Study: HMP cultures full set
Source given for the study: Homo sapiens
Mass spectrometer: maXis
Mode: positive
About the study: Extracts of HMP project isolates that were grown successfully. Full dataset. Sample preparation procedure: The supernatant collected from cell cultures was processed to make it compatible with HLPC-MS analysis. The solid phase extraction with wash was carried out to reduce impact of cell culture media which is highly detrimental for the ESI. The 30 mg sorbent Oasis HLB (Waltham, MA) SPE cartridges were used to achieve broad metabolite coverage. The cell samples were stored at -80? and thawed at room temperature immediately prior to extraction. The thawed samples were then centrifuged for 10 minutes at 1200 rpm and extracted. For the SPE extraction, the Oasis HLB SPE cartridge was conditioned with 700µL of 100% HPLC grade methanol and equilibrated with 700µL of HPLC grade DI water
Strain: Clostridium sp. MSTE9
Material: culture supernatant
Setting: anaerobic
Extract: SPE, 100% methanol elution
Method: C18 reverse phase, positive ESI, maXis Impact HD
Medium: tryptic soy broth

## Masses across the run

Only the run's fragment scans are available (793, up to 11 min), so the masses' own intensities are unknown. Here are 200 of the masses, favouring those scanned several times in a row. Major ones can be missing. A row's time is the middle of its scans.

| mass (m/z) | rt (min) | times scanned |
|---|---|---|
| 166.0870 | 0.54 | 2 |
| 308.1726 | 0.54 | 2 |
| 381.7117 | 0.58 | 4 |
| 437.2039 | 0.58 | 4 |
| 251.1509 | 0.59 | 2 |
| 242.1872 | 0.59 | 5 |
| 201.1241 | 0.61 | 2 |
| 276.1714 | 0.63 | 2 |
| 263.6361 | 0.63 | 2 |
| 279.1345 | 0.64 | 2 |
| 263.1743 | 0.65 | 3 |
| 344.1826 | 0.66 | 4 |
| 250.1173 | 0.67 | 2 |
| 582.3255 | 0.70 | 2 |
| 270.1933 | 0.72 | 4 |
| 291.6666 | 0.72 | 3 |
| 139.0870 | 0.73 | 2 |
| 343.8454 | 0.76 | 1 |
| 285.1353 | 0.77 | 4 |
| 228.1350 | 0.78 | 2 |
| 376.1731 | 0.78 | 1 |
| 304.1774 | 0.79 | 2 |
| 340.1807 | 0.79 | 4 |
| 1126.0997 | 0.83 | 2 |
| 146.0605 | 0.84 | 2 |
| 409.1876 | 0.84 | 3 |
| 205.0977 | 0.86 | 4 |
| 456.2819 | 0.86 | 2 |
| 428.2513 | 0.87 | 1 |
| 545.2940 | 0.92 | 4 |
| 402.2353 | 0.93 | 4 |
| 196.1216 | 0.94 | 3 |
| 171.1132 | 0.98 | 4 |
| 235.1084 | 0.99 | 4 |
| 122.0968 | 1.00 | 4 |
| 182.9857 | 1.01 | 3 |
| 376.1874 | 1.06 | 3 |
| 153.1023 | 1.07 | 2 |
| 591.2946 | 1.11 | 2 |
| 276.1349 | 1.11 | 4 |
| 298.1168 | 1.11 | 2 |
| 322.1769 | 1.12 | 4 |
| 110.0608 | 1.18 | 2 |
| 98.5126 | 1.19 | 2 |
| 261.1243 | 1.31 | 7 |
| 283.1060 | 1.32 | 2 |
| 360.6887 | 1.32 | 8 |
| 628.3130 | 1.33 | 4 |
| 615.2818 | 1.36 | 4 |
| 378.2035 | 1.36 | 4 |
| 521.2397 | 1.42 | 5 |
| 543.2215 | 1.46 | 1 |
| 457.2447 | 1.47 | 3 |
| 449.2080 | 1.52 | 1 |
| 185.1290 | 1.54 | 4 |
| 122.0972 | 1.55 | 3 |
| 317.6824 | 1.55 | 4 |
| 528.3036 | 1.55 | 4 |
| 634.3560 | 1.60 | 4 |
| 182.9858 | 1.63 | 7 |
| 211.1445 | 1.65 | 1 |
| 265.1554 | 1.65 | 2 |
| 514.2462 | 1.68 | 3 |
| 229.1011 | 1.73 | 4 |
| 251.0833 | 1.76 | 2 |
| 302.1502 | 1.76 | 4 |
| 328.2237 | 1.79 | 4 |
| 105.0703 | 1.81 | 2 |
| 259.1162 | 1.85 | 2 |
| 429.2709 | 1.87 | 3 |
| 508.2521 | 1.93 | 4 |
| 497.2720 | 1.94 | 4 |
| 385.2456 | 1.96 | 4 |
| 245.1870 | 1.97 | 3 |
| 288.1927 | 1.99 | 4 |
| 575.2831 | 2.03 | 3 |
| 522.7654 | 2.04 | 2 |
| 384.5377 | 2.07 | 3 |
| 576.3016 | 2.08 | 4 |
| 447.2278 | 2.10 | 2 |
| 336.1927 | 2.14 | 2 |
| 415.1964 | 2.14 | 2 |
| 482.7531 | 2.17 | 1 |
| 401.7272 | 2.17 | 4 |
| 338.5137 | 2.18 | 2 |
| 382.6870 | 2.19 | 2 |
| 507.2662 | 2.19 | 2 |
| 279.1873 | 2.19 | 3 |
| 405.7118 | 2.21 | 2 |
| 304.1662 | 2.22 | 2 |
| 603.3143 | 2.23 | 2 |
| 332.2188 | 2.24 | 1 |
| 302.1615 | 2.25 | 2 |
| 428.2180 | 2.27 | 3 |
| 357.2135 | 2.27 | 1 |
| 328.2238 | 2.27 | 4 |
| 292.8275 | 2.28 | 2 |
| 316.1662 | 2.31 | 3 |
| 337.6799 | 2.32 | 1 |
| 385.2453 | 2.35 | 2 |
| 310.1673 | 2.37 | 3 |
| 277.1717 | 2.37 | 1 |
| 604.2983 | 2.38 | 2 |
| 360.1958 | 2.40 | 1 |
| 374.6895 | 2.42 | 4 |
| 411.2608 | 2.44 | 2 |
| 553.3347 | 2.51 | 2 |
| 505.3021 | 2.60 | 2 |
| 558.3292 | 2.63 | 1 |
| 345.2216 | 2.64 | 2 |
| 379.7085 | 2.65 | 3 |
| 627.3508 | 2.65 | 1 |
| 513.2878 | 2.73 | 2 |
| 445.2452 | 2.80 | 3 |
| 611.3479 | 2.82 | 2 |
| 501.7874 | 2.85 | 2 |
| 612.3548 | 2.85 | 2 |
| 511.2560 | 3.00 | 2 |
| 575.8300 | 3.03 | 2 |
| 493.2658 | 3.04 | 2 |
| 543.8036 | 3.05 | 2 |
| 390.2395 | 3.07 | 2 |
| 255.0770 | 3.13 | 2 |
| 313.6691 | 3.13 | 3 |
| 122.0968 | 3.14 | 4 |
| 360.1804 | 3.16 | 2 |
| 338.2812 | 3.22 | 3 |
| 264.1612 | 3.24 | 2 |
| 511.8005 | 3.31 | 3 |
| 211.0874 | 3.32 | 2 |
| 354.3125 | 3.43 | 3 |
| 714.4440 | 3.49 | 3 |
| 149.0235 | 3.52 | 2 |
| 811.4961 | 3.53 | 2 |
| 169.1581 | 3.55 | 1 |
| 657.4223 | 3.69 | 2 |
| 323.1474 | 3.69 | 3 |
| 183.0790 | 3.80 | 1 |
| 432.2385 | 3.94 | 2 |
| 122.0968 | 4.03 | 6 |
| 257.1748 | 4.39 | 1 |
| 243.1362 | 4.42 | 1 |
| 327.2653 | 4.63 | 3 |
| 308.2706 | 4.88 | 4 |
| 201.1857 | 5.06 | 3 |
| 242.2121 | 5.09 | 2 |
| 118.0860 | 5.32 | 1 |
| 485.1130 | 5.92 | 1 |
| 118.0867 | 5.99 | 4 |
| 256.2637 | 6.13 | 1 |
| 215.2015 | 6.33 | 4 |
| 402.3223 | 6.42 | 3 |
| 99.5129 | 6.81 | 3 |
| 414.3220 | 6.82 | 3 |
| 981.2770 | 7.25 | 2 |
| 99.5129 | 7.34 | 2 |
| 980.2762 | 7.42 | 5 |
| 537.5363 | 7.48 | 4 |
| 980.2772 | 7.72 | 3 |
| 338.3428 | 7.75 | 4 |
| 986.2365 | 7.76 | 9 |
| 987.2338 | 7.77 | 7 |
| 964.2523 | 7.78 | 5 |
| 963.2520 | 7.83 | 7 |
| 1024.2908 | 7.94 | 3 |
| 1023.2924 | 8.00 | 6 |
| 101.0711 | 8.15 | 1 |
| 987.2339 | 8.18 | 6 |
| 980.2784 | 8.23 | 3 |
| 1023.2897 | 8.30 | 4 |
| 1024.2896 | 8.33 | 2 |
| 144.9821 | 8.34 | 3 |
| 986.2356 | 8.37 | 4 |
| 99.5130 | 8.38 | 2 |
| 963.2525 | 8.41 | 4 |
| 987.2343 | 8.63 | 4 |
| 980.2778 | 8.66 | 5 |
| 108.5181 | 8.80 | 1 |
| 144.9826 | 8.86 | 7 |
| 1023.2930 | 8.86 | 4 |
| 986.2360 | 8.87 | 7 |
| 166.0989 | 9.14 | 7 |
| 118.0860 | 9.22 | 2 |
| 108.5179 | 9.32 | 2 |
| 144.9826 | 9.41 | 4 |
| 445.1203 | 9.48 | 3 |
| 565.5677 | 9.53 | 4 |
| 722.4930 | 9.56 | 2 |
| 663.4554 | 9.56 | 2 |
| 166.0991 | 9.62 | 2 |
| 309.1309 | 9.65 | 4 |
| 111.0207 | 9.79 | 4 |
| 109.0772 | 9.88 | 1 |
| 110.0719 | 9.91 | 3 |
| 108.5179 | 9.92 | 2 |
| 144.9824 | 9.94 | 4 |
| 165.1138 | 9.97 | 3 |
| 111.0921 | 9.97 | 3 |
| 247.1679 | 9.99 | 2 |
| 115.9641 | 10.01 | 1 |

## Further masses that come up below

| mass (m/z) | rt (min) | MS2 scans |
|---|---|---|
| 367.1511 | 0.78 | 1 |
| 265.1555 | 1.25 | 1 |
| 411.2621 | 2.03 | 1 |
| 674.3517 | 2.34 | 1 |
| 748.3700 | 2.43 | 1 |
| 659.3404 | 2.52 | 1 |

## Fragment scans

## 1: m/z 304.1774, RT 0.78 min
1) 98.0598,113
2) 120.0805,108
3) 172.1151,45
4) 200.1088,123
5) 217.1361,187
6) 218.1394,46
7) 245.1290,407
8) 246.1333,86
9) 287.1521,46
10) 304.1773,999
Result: Assigned product ions: 245.1290 C14H17N2O2+, 120.0805 C8H10N+, 98.0598 C5H8NO+. [M+H]+ of C15H21N5O2; probably N=C(N)NCCCC1NC(=O)C(Cc2ccccc2)NC1=O or a near isomer. (p = 0.76) Likely class: Carboxylic acids and derivatives.

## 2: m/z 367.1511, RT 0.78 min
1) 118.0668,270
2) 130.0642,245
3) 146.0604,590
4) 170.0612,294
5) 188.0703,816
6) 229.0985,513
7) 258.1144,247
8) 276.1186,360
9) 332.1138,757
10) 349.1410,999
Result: Losses from the precursor: H2O to 349.1410, H2O + NH3 to 332.1138. Assigned ions: 349.1410 C17H21N2O6+, 332.1138 C17H18NO6+, 188.0703 C11H10NO2+. [M+H]+ of C17H22N2O7; probably 1-beta-D-Glucopyranosyl-L-tryptophan, NC(Cc1cn(C2OC(CO)C(O)C(O)C2O)c2ccccc12)C(=O)O or a near isomer. (p = 0.72).
Structure candidates for C17H22N2O7 [M+H]+, most likely first:
  0.10 1-beta-D-Glucopyranosyl-L-tryptophan, NC(Cc1cn(C2OC(CO)C(O)C(O)C2O)c2ccccc12)C(=O)O
  0.10 Tryptophan 2-C-mannoside, NC(Cc1c(C2OC(CO)C(O)C(O)C2O)[nH]c2ccccc12)C(=O)O
  0.80 other

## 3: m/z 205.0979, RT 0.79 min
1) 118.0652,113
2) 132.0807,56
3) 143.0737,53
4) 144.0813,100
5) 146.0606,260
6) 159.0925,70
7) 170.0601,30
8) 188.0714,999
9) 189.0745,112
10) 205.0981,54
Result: Fragments: 188.0714 C11H10NO2+, 146.0606 C9H8NO+, 144.0813 C10H10N+, 118.0652 C8H8N+. Level 2: Tryptophan | C11H12N2O2 | [M+H]+ | NC(Cc1c[nH]c2ccccc12)C(=O)O The spectrum does not separate it from O=C(O)CNCc1c[nH]c2ccccc12.

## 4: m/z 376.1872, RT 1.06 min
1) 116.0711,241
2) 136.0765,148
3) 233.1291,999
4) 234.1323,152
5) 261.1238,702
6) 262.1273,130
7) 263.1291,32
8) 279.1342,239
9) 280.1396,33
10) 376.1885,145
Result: Assigned product ions: 279.1342 C14H19N2O4+, 261.1238 C14H17N2O3+, 233.1291 C13H17N2O2+, 136.0765 C8H10NO+, 116.0711 C5H10NO2+. [M+H]+ of C19H25N3O5; probably Pro-Tyr-Pro, O=C(NC(Cc1ccc(O)cc1)C(=O)N1CCCC1C(=O)O)C1CCCN1 or a near isomer. (p = 0.74)

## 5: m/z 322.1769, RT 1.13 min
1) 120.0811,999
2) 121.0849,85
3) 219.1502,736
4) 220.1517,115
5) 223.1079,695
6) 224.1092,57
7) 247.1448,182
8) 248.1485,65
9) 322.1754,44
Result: Losses from the precursor: C2H5NO2 to 247.1448. Assigned ions: 223.1079 C11H15N2O3+, 219.1502 C13H19N2O+, 120.0811 C8H10N+. [M+H]+ of C16H23N3O4; probably Val-Phe-Gly, CC(C)C(N)C(=O)NC(Cc1ccccc1)C(=O)NCC(=O)O or a near isomer. (p = 0.79)

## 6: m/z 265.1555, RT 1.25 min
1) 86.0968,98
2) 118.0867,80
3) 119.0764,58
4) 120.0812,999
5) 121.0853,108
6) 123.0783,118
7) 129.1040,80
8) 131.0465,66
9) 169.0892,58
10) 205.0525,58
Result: Fragments: 120.0812 C8H10N+, 86.0968 C5H12N+. Tentatively Phenylalanylvaline, CC(C)C(NC(=O)C(N)Cc1ccccc1)C(=O)O or a related isomer (C14H20N2O3, [M+H]+). (p = 0.58). Likely class: Carboxylic acids and derivatives.
Structure candidates for C14H20N2O3 [M+H]+, most likely first:
  0.18 Phenylalanylvaline, CC(C)C(NC(=O)C(N)Cc1ccccc1)C(=O)O
  0.82 other

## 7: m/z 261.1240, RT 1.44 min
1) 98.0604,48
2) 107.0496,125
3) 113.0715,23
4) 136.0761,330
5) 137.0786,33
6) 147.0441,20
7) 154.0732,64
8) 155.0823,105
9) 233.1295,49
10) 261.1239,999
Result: Fragment formulas: 233.1295 C13H17N2O2+, 155.0823 C7H11N2O2+, 136.0761 C8H10NO+, 113.0715 C5H9N2O+, 107.0496 C7H7O+, 98.0604 C5H8NO+. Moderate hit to cyclo(tyrosyl-prolyl), O=C1C(Cc2ccc(O)cc2)N=C(O)C2CCCN12; C14H16N2O3 as [M+H]+. The formula is firmer than the structure. Belongs to Organic acids and derivatives > Carboxylic acids and derivatives.

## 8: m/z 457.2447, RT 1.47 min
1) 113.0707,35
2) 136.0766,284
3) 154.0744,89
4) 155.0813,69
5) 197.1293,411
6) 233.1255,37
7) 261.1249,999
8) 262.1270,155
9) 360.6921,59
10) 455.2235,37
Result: Tentatively Mabetailiamide, CC(C)C1NC(=O)C2CCCN2C(=O)C(Cc2ccc(O)cc2)NC(=O)C2CCCN2C1=O or a related isomer (C24H32N4O5, [M+H]+). (p = 0.58) Likely class: Carboxylic acids and derivatives.

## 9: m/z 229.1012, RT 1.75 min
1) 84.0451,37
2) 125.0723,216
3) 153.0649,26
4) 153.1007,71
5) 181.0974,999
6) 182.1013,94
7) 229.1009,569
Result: Losses from the precursor: CH4S to 181.0974. Peaks explained: 181.0974 C9H13N2O2+, 153.1007 C8H13N2O+. Tentatively cyclo(methionylpropyl), CSCCC1NC(=O)C2CCCN2C1=O or a related isomer (C10H16N2O2S, [M+H]+). (p = 0.60)

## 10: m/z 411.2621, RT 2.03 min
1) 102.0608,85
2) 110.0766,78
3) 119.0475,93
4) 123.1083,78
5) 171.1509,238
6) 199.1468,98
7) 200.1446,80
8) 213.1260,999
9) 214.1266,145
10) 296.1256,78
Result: Tentatively CC(C)C(N)C(=O)NC(C(=O)N1CCCC1C(=O)N1CCCC1C(=O)O)C(C)C or a related isomer (C20H34N4O5, [M+H]+). (p = 0.54) Likely class: Polypeptides. This scan alone may not settle the call.

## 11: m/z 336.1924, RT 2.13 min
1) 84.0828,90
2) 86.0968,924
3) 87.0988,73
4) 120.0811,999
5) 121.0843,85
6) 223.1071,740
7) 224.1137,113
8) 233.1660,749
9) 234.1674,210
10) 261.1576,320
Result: Assigned ions: 120.0811 C8H10N+, 86.0968 C5H12N+. Tentatively Leu-Phe-Gly, CC(C)CC(N)C(=O)NC(Cc1ccccc1)C(=O)NCC(=O)O or a related isomer (C17H25N3O4, [M+H]+). (p = 0.52). Likely class: Polypeptides.
Structure candidates for C17H25N3O4 [M+H]+, most likely first:
  0.38 Leu-Phe-Gly, CC(C)CC(N)C(=O)NC(Cc1ccccc1)C(=O)NCC(=O)O
  0.07 Ile-Phe-Gly, CCC(C)C(N)C(=O)NC(Cc1ccccc1)C(=O)NCC(=O)O
  0.55 other

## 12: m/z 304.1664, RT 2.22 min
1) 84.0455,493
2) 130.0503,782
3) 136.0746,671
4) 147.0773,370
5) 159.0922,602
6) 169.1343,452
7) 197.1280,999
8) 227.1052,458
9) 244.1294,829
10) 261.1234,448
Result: Assigned product ions: 197.1280 C10H17N2O2+, 136.0746 C8H10NO+, 130.0503 C5H8NO3+. Tentatively Val-trp, CC(C)C(N)C(=O)NC(Cc1c[nH]c2ccccc12)C(=O)O or a related isomer (C16H21N3O3, [M+H]+). (p = 0.68). Likely class: Carboxylic acids and derivatives.
Structure candidates for C16H21N3O3 [M+H]+, most likely first:
  0.19 Val-trp, CC(C)C(N)C(=O)NC(Cc1c[nH]c2ccccc12)C(=O)O
  0.17 tryptophylvaline, CC(C)C(NC(=O)C(N)Cc1c[nH]c2ccccc12)C(=O)O
  0.64 other

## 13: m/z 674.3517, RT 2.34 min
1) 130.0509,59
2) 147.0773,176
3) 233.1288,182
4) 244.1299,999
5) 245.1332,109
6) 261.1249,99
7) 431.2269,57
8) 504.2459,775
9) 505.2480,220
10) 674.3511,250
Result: Tentatively CC(N)C(=O)NC(C(=O)N1CCCC1C(=O)NC(Cc1ccc(O)cc1)C(=O)N1CCCC1C(=O)NC(CCC(N)=O)C(=O)O)C(C)C or a related isomer (C32H47N7O9, [M+H]+). (p = 0.51)

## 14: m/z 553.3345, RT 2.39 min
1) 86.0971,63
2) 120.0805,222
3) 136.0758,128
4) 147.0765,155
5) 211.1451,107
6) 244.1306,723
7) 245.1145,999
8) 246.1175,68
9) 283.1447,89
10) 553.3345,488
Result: Assigned product ions: 245.1145 C11H13N6O+, 147.0765 C5H11N2O3+, 136.0758 C8H10NO+, 120.0805 C8H10N+. Tentatively CC(C)CC(N)C(=O)N1CCCC1C(=O)NC(C(=O)N1CCCC1C(=O)NC(CCC(N)=O)C(=O)O)C(C)C or a related isomer (C26H44N6O7, [M+H]+). (p = 0.58)

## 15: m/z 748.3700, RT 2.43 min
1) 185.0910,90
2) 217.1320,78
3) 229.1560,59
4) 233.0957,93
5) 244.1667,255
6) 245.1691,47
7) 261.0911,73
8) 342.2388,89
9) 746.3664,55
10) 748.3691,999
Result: Fragments: 217.1320 C13H17N2O+, 185.0910 C8H13N2O3+. Tentatively CSCCC(NC(=O)C(N)CCC(=O)O)C(=O)N1CCCC1C(=O)NC(Cc1ccccc1)C(=O)N1CCCC1C(=O)NC(CCCCN)C(=O)O or a related isomer (C35H53N7O9S, [M+H]+). (p = 0.69) Likely class: Polypeptides.

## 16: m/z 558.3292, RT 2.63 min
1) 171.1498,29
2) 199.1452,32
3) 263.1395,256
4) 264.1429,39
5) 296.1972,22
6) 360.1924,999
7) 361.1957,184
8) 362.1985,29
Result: Peaks explained: 360.1924 C19H26N3O4+, 263.1395 C14H19N2O3+. [M+H]+ of C29H43N5O6; probably CC(C)C(N)C(=O)NC(C(=O)N1CCCC1C(=O)N1CCCC1C(=O)NC(Cc1ccccc1)C(=O)O)C(C)C or a near isomer. (p = 0.78) Likely class: Polypeptides.

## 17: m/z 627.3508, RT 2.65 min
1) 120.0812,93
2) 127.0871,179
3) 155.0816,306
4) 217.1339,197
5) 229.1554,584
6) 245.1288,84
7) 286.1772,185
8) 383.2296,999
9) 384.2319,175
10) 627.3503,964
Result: Assigned ions: 229.1554 C11H21N2O3+, 155.0816 C7H11N2O2+. [M+H]+ of C32H46N6O7; probably Isoleucine, L-prolyl-phenylalanyl-prolylglycyl-prolyl-, CCC(C)C(NC(=O)C1CCCN1C(=O)CNC(=O)C1CCCN1C(=O)C(Cc1ccccc1)NC(=O)C1CCCN1)C(=O)O or a near isomer. (p = 0.71) Likely class: Polypeptides.

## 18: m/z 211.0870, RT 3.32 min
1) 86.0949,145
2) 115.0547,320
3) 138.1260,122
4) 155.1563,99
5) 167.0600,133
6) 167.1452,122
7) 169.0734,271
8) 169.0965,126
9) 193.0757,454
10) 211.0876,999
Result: Losses from the precursor: H2O to 193.0757. Fragments: 193.0757 C13H9N2+, 167.0600 C11H7N2+, 115.0547 C9H7+. Tentatively 1-acetyl beta carboline, CC(=O)c1nccc2c1[nH]c1ccccc12 (C13H10N2O, [M+H]+).

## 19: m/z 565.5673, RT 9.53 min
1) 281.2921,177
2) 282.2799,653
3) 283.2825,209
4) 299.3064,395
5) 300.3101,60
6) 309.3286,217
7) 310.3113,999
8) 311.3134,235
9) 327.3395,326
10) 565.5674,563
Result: [M+H]+ of C36H72N2O2; probably N-[2-(hexadecanoylamino)ethyl]octadecanamide, CCCCCCCCCCCCCCCCCC(=O)NCCNC(=O)CCCCCCCCCCCCCCC or a near isomer. (p = 0.74) Likely class: Fatty Acyls. This scan alone may not settle the call.

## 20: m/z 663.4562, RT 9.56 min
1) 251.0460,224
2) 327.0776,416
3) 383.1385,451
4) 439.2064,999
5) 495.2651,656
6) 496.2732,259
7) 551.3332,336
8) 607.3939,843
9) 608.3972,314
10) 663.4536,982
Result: Losses from the precursor: C4H8 to 607.3939. Peaks explained: 607.3939 C38H56O4P+, 495.2651 C30H40O4P+, 383.1385 C22H24O4P+, 251.0460 C12H12O4P+. [M+H]+ of C42H63O4P, probably Tris(2,4-di-tert-butylphenyl)phosphate, CC(C)(C)c1ccc(OP(=O)(Oc2ccc(C(C)(C)C)cc2C(C)(C)C)Oc2ccc(C(C)(C)C)cc2C(C)(C)C)c(C(C)(C)C)c1. (p = 0.82).
Structure candidates for C42H63O4P [M+H]+, most likely first:
  0.82 Tris(2,4-di-tert-butylphenyl)phosphate, CC(C)(C)c1ccc(OP(=O)(Oc2ccc(C(C)(C)C)cc2C(C)(C)C)Oc2ccc(C(C)(C)C)cc2C(C)(C)C)c(C(C)(C)C)c1
  0.18 other

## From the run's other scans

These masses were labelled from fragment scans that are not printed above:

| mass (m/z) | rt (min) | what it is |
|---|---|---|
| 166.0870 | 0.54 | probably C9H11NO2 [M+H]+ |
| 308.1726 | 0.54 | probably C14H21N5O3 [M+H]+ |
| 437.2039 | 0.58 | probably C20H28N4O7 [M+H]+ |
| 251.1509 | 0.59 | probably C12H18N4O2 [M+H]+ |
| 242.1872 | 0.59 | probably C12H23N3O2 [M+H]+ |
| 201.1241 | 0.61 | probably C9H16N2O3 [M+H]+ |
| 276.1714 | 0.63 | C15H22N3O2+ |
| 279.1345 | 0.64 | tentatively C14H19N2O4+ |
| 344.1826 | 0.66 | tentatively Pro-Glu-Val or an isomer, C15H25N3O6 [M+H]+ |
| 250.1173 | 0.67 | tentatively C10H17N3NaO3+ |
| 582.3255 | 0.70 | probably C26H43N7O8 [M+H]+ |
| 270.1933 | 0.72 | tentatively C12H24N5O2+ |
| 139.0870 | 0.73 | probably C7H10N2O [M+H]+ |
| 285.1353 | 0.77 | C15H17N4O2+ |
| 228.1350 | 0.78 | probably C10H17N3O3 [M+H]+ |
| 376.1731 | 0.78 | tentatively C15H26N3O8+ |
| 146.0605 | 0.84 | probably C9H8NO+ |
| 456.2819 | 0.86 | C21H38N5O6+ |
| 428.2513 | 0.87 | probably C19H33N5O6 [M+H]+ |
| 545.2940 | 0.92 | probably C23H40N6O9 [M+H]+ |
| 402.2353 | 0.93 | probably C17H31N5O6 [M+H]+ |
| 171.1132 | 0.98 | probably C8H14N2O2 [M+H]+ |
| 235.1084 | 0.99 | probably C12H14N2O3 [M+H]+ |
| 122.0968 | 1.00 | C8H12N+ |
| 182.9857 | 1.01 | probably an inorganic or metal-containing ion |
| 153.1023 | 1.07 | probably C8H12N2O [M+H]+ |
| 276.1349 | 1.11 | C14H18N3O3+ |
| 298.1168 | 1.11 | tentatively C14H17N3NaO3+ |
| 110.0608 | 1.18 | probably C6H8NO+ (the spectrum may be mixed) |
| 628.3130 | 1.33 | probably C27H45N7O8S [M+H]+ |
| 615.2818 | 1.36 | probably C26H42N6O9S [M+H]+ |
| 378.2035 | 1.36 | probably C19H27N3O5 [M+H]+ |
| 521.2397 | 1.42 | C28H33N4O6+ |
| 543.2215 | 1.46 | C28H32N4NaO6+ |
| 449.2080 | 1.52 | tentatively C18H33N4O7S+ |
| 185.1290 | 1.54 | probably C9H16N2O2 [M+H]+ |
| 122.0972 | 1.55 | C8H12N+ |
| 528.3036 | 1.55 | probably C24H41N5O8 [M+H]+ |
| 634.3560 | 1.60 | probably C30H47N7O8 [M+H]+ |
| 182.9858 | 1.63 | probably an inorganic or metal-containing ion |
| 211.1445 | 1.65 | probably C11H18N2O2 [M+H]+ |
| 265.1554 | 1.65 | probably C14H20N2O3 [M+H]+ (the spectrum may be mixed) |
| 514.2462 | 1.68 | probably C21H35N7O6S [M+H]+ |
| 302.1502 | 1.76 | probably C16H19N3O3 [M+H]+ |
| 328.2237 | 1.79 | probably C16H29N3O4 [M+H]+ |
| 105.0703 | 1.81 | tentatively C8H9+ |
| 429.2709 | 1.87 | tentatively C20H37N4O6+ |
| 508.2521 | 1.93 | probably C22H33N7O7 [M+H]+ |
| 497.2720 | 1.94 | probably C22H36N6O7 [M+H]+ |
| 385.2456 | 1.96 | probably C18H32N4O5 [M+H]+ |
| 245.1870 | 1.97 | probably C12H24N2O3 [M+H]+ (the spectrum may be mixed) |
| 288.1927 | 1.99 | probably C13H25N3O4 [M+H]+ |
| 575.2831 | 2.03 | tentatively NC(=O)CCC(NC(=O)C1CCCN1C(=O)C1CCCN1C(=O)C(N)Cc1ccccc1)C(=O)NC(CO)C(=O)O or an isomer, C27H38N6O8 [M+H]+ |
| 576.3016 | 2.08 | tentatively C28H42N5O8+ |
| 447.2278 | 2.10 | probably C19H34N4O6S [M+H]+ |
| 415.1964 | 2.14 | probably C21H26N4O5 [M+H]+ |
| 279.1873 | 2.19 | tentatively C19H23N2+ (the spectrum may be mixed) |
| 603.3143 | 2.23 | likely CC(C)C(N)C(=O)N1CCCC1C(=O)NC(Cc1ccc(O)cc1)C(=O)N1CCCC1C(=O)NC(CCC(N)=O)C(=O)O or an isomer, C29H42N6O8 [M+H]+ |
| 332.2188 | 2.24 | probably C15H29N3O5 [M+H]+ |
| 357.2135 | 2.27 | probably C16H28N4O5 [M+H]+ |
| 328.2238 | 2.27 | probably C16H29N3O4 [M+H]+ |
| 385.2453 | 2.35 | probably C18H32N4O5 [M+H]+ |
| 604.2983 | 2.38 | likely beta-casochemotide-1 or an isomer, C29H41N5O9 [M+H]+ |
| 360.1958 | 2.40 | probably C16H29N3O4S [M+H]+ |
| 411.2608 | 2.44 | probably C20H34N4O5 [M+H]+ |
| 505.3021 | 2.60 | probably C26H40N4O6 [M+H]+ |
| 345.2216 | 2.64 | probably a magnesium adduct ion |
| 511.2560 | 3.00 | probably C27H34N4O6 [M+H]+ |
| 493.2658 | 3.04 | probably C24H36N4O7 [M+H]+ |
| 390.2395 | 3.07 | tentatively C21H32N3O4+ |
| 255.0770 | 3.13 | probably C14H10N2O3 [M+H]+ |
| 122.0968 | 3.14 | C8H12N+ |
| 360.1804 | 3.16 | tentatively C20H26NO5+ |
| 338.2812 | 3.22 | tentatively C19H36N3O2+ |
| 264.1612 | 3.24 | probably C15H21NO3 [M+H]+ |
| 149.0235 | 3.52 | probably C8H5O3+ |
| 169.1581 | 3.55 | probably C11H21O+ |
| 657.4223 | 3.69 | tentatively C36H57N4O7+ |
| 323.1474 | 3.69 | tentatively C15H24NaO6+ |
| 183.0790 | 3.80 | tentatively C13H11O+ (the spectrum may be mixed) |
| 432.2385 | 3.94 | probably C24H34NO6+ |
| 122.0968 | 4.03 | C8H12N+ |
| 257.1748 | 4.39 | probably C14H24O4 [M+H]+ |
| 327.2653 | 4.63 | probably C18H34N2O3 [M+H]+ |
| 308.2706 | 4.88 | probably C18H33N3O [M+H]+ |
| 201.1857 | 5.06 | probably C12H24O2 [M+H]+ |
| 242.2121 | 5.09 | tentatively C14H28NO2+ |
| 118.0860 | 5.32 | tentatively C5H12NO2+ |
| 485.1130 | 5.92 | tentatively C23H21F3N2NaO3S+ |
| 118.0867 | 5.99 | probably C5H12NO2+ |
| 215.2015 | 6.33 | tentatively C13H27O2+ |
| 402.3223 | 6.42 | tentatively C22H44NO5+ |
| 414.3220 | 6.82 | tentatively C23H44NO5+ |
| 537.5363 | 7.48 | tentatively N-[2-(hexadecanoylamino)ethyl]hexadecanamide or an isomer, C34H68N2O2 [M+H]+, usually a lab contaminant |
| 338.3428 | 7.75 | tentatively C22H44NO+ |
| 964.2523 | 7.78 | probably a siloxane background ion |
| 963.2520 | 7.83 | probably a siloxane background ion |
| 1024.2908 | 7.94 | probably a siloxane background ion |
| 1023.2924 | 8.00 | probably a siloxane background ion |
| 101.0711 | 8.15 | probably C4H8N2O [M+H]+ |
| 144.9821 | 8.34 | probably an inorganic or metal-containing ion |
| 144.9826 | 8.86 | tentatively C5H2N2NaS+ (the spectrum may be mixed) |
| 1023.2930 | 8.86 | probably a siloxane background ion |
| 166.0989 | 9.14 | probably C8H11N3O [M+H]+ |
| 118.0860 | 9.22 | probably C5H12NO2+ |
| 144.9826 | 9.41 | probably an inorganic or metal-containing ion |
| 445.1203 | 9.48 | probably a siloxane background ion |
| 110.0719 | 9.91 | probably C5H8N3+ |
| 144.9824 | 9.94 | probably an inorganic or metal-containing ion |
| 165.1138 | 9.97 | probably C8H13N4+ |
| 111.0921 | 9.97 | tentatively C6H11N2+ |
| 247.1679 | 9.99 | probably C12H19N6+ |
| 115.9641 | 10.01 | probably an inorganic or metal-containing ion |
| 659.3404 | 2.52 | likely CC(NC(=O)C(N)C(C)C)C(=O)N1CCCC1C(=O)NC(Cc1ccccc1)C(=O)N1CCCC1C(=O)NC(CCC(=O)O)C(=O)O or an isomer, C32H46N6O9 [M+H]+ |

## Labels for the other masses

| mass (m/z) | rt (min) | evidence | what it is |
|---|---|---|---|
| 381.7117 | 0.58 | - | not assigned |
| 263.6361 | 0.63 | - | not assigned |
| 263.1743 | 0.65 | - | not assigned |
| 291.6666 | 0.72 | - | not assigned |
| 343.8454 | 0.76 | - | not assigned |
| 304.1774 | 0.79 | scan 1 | likely N=C(N)NCCCC1NC(=O)C(Cc2ccccc2)NC1=O or an isomer, C15H21N5O2 [M+H]+ |
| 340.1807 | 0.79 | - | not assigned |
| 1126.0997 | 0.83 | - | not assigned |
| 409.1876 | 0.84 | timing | probably [2M+H]+ of the molecule that gives 205.0977 (putatively Tryptophan or an isomer) |
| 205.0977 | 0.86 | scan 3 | putatively Tryptophan or an isomer, C11H12N2O2 [M+H]+ |
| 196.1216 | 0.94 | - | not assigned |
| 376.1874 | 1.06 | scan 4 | likely Pro-Tyr-Pro or an isomer, C19H25N3O5 [M+H]+ |
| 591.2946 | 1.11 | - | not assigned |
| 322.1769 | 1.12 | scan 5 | likely Val-Phe-Gly or an isomer, C16H23N3O4 [M+H]+ |
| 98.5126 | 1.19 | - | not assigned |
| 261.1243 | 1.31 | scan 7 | tentatively cyclo(tyrosyl-prolyl) or an isomer, C14H16N2O3 [M+H]+ |
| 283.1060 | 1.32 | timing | probably [M+Na]+ of the molecule that gives 261.1243 (tentatively cyclo(tyrosyl-prolyl) or an isomer) |
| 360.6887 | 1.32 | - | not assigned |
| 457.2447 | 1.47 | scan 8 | tentatively Mabetailiamide or an isomer, C24H32N4O5 [M+H]+ |
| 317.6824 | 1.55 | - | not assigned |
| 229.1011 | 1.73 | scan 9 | tentatively cyclo(methionylpropyl) or an isomer, C10H16N2O2S [M+H]+ |
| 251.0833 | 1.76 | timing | probably [M+Na]+ of the molecule that gives 229.1011 (tentatively cyclo(methionylpropyl) or an isomer) |
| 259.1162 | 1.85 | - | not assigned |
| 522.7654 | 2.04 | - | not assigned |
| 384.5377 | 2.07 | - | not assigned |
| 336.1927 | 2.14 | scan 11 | tentatively Leu-Phe-Gly or an isomer, C17H25N3O4 [M+H]+ |
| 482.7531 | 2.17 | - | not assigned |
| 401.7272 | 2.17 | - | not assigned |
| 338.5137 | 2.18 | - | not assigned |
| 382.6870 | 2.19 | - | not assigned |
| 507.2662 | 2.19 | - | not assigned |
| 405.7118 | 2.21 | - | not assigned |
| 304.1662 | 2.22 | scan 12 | tentatively Val-trp or an isomer, C16H21N3O3 [M+H]+ |
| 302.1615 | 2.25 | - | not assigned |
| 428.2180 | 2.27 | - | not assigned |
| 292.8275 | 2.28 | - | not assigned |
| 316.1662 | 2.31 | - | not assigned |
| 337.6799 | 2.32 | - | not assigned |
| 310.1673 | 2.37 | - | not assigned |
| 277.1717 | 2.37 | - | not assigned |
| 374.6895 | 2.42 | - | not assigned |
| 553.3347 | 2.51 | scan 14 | tentatively CC(C)CC(N)C(=O)N1CCCC1C(=O)NC(C(=O)N1CCCC1C(=O)NC(CCC(N)=O)C(=O)O)C(C)C or an isomer, C26H44N6O7 [M+H]+ |
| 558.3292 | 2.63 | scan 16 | likely CC(C)C(N)C(=O)NC(C(=O)N1CCCC1C(=O)N1CCCC1C(=O)NC(Cc1ccccc1)C(=O)O)C(C)C or an isomer, C29H43N5O6 [M+H]+ |
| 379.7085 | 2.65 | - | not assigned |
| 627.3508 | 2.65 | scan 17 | likely Isoleucine, L-prolyl-phenylalanyl-prolylglycyl-prolyl- or an isomer, C32H46N6O7 [M+H]+ |
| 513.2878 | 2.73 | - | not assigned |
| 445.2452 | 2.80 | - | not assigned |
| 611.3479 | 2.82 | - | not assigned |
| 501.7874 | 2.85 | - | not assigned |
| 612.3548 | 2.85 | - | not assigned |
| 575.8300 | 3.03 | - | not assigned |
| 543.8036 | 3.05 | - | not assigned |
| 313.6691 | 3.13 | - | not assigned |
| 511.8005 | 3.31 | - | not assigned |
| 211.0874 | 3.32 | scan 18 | tentatively 1-acetyl beta carboline, C13H10N2O [M+H]+ |
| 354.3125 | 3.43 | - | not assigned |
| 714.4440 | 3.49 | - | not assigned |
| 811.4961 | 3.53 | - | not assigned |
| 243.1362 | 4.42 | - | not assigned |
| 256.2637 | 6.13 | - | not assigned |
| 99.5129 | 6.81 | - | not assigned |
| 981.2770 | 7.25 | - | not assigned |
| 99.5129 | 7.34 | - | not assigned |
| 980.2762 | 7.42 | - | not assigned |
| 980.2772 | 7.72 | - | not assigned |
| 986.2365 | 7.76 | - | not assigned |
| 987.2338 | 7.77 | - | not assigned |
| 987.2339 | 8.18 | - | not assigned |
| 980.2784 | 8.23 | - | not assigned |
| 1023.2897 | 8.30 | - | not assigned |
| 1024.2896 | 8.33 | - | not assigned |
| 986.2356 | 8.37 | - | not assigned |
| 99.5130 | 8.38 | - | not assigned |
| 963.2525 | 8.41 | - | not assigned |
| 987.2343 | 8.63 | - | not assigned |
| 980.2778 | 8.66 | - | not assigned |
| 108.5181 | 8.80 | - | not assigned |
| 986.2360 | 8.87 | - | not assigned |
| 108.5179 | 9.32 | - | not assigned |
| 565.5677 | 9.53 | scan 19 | likely N-[2-(hexadecanoylamino)ethyl]octadecanamide or an isomer, C36H72N2O2 [M+H]+, usually a lab contaminant |
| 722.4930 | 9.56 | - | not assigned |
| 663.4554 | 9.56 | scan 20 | likely Tris(2,4-di-tert-butylphenyl)phosphate, C42H63O4P [M+H]+, usually a lab contaminant |
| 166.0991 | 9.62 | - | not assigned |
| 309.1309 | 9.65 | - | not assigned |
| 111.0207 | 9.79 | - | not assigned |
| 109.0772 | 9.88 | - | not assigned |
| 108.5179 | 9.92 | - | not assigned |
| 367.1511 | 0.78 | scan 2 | likely 1-beta-D-Glucopyranosyl-L-tryptophan or an isomer, C17H22N2O7 [M+H]+ |
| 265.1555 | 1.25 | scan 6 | tentatively Phenylalanylvaline or an isomer, C14H20N2O3 [M+H]+ |
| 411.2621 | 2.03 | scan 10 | tentatively CC(C)C(N)C(=O)NC(C(=O)N1CCCC1C(=O)N1CCCC1C(=O)O)C(C)C or an isomer, C20H34N4O5 [M+H]+ |
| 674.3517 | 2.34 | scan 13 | tentatively CC(N)C(=O)NC(C(=O)N1CCCC1C(=O)NC(Cc1ccc(O)cc1)C(=O)N1CCCC1C(=O)NC(CCC(N)=O)C(=O)O)C(C)C or an isomer, C32H47N7O9 [M+H]+ |
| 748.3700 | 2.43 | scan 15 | tentatively CSCCC(NC(=O)C(N)CCC(=O)O)C(=O)N1CCCC1C(=O)NC(Cc1ccccc1)C(=O)N1CCCC1C(=O)NC(CCCCN)C(=O)O or an isomer, C35H53N7O9S [M+H]+ |

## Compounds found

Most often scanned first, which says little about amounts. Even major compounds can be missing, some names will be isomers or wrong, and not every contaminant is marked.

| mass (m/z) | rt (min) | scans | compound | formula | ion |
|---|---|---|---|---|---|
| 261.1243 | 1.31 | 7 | tentatively cyclo(tyrosyl-prolyl) or an isomer | C14H16N2O3 | [M+H]+ |
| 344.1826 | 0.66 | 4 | tentatively Pro-Glu-Val or an isomer | C15H25N3O6 | [M+H]+ |
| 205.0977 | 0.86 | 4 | putatively Tryptophan or an isomer | C11H12N2O2 | [M+H]+ |
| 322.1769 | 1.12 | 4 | likely Val-Phe-Gly or an isomer | C16H23N3O4 | [M+H]+ |
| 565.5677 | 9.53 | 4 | likely N-[2-(hexadecanoylamino)ethyl]octadecanamide or an isomer, usually a lab contaminant | C36H72N2O2 | [M+H]+ |
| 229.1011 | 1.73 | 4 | tentatively cyclo(methionylpropyl) or an isomer | C10H16N2O2S | [M+H]+ |
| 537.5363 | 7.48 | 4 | tentatively N-[2-(hexadecanoylamino)ethyl]hexadecanamide or an isomer, usually a lab contaminant | C34H68N2O2 | [M+H]+ |
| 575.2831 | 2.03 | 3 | tentatively NC(=O)CCC(NC(=O)C1CCCN1C(=O)C1CCCN1C(=O)C(N)Cc1ccccc1)C(=O)NC(CO)C(=O)O or an isomer | C27H38N6O8 | [M+H]+ |
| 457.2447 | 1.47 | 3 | tentatively Mabetailiamide or an isomer | C24H32N4O5 | [M+H]+ |
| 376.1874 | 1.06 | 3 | likely Pro-Tyr-Pro or an isomer | C19H25N3O5 | [M+H]+ |
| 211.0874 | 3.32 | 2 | tentatively 1-acetyl beta carboline | C13H10N2O | [M+H]+ |
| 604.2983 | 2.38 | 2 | likely beta-casochemotide-1 or an isomer | C29H41N5O9 | [M+H]+ |
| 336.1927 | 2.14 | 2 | tentatively Leu-Phe-Gly or an isomer | C17H25N3O4 | [M+H]+ |
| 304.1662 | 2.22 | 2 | tentatively Val-trp or an isomer | C16H21N3O3 | [M+H]+ |
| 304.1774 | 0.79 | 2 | likely N=C(N)NCCCC1NC(=O)C(Cc2ccccc2)NC1=O or an isomer | C15H21N5O2 | [M+H]+ |
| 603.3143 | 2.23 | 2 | likely CC(C)C(N)C(=O)N1CCCC1C(=O)NC(Cc1ccc(O)cc1)C(=O)N1CCCC1C(=O)NC(CCC(N)=O)C(=O)O or an isomer | C29H42N6O8 | [M+H]+ |
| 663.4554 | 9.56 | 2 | likely Tris(2,4-di-tert-butylphenyl)phosphate, usually a lab contaminant | C42H63O4P | [M+H]+ |
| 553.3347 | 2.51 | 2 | tentatively CC(C)CC(N)C(=O)N1CCCC1C(=O)NC(C(=O)N1CCCC1C(=O)NC(CCC(N)=O)C(=O)O)C(C)C or an isomer | C26H44N6O7 | [M+H]+ |
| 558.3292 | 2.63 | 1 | likely CC(C)C(N)C(=O)NC(C(=O)N1CCCC1C(=O)N1CCCC1C(=O)NC(Cc1ccccc1)C(=O)O)C(C)C or an isomer | C29H43N5O6 | [M+H]+ |
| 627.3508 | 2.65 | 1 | likely Isoleucine, L-prolyl-phenylalanyl-prolylglycyl-prolyl- or an isomer | C32H46N6O7 | [M+H]+ |
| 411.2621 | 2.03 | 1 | tentatively CC(C)C(N)C(=O)NC(C(=O)N1CCCC1C(=O)N1CCCC1C(=O)O)C(C)C or an isomer | C20H34N4O5 | [M+H]+ |
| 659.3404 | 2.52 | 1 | likely CC(NC(=O)C(N)C(C)C)C(=O)N1CCCC1C(=O)NC(Cc1ccccc1)C(=O)N1CCCC1C(=O)NC(CCC(=O)O)C(=O)O or an isomer | C32H46N6O9 | [M+H]+ |
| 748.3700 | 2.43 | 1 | tentatively CSCCC(NC(=O)C(N)CCC(=O)O)C(=O)N1CCCC1C(=O)NC(Cc1ccccc1)C(=O)N1CCCC1C(=O)NC(CCCCN)C(=O)O or an isomer | C35H53N7O9S | [M+H]+ |
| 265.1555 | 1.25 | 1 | tentatively Phenylalanylvaline or an isomer | C14H20N2O3 | [M+H]+ |
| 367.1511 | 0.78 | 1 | likely 1-beta-D-Glucopyranosyl-L-tryptophan or an isomer | C17H22N2O7 | [M+H]+ |
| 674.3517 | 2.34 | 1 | tentatively CC(N)C(=O)NC(C(=O)N1CCCC1C(=O)NC(Cc1ccc(O)cc1)C(=O)N1CCCC1C(=O)NC(CCC(N)=O)C(=O)O)C(C)C or an isomer | C32H47N7O9 | [M+H]+ |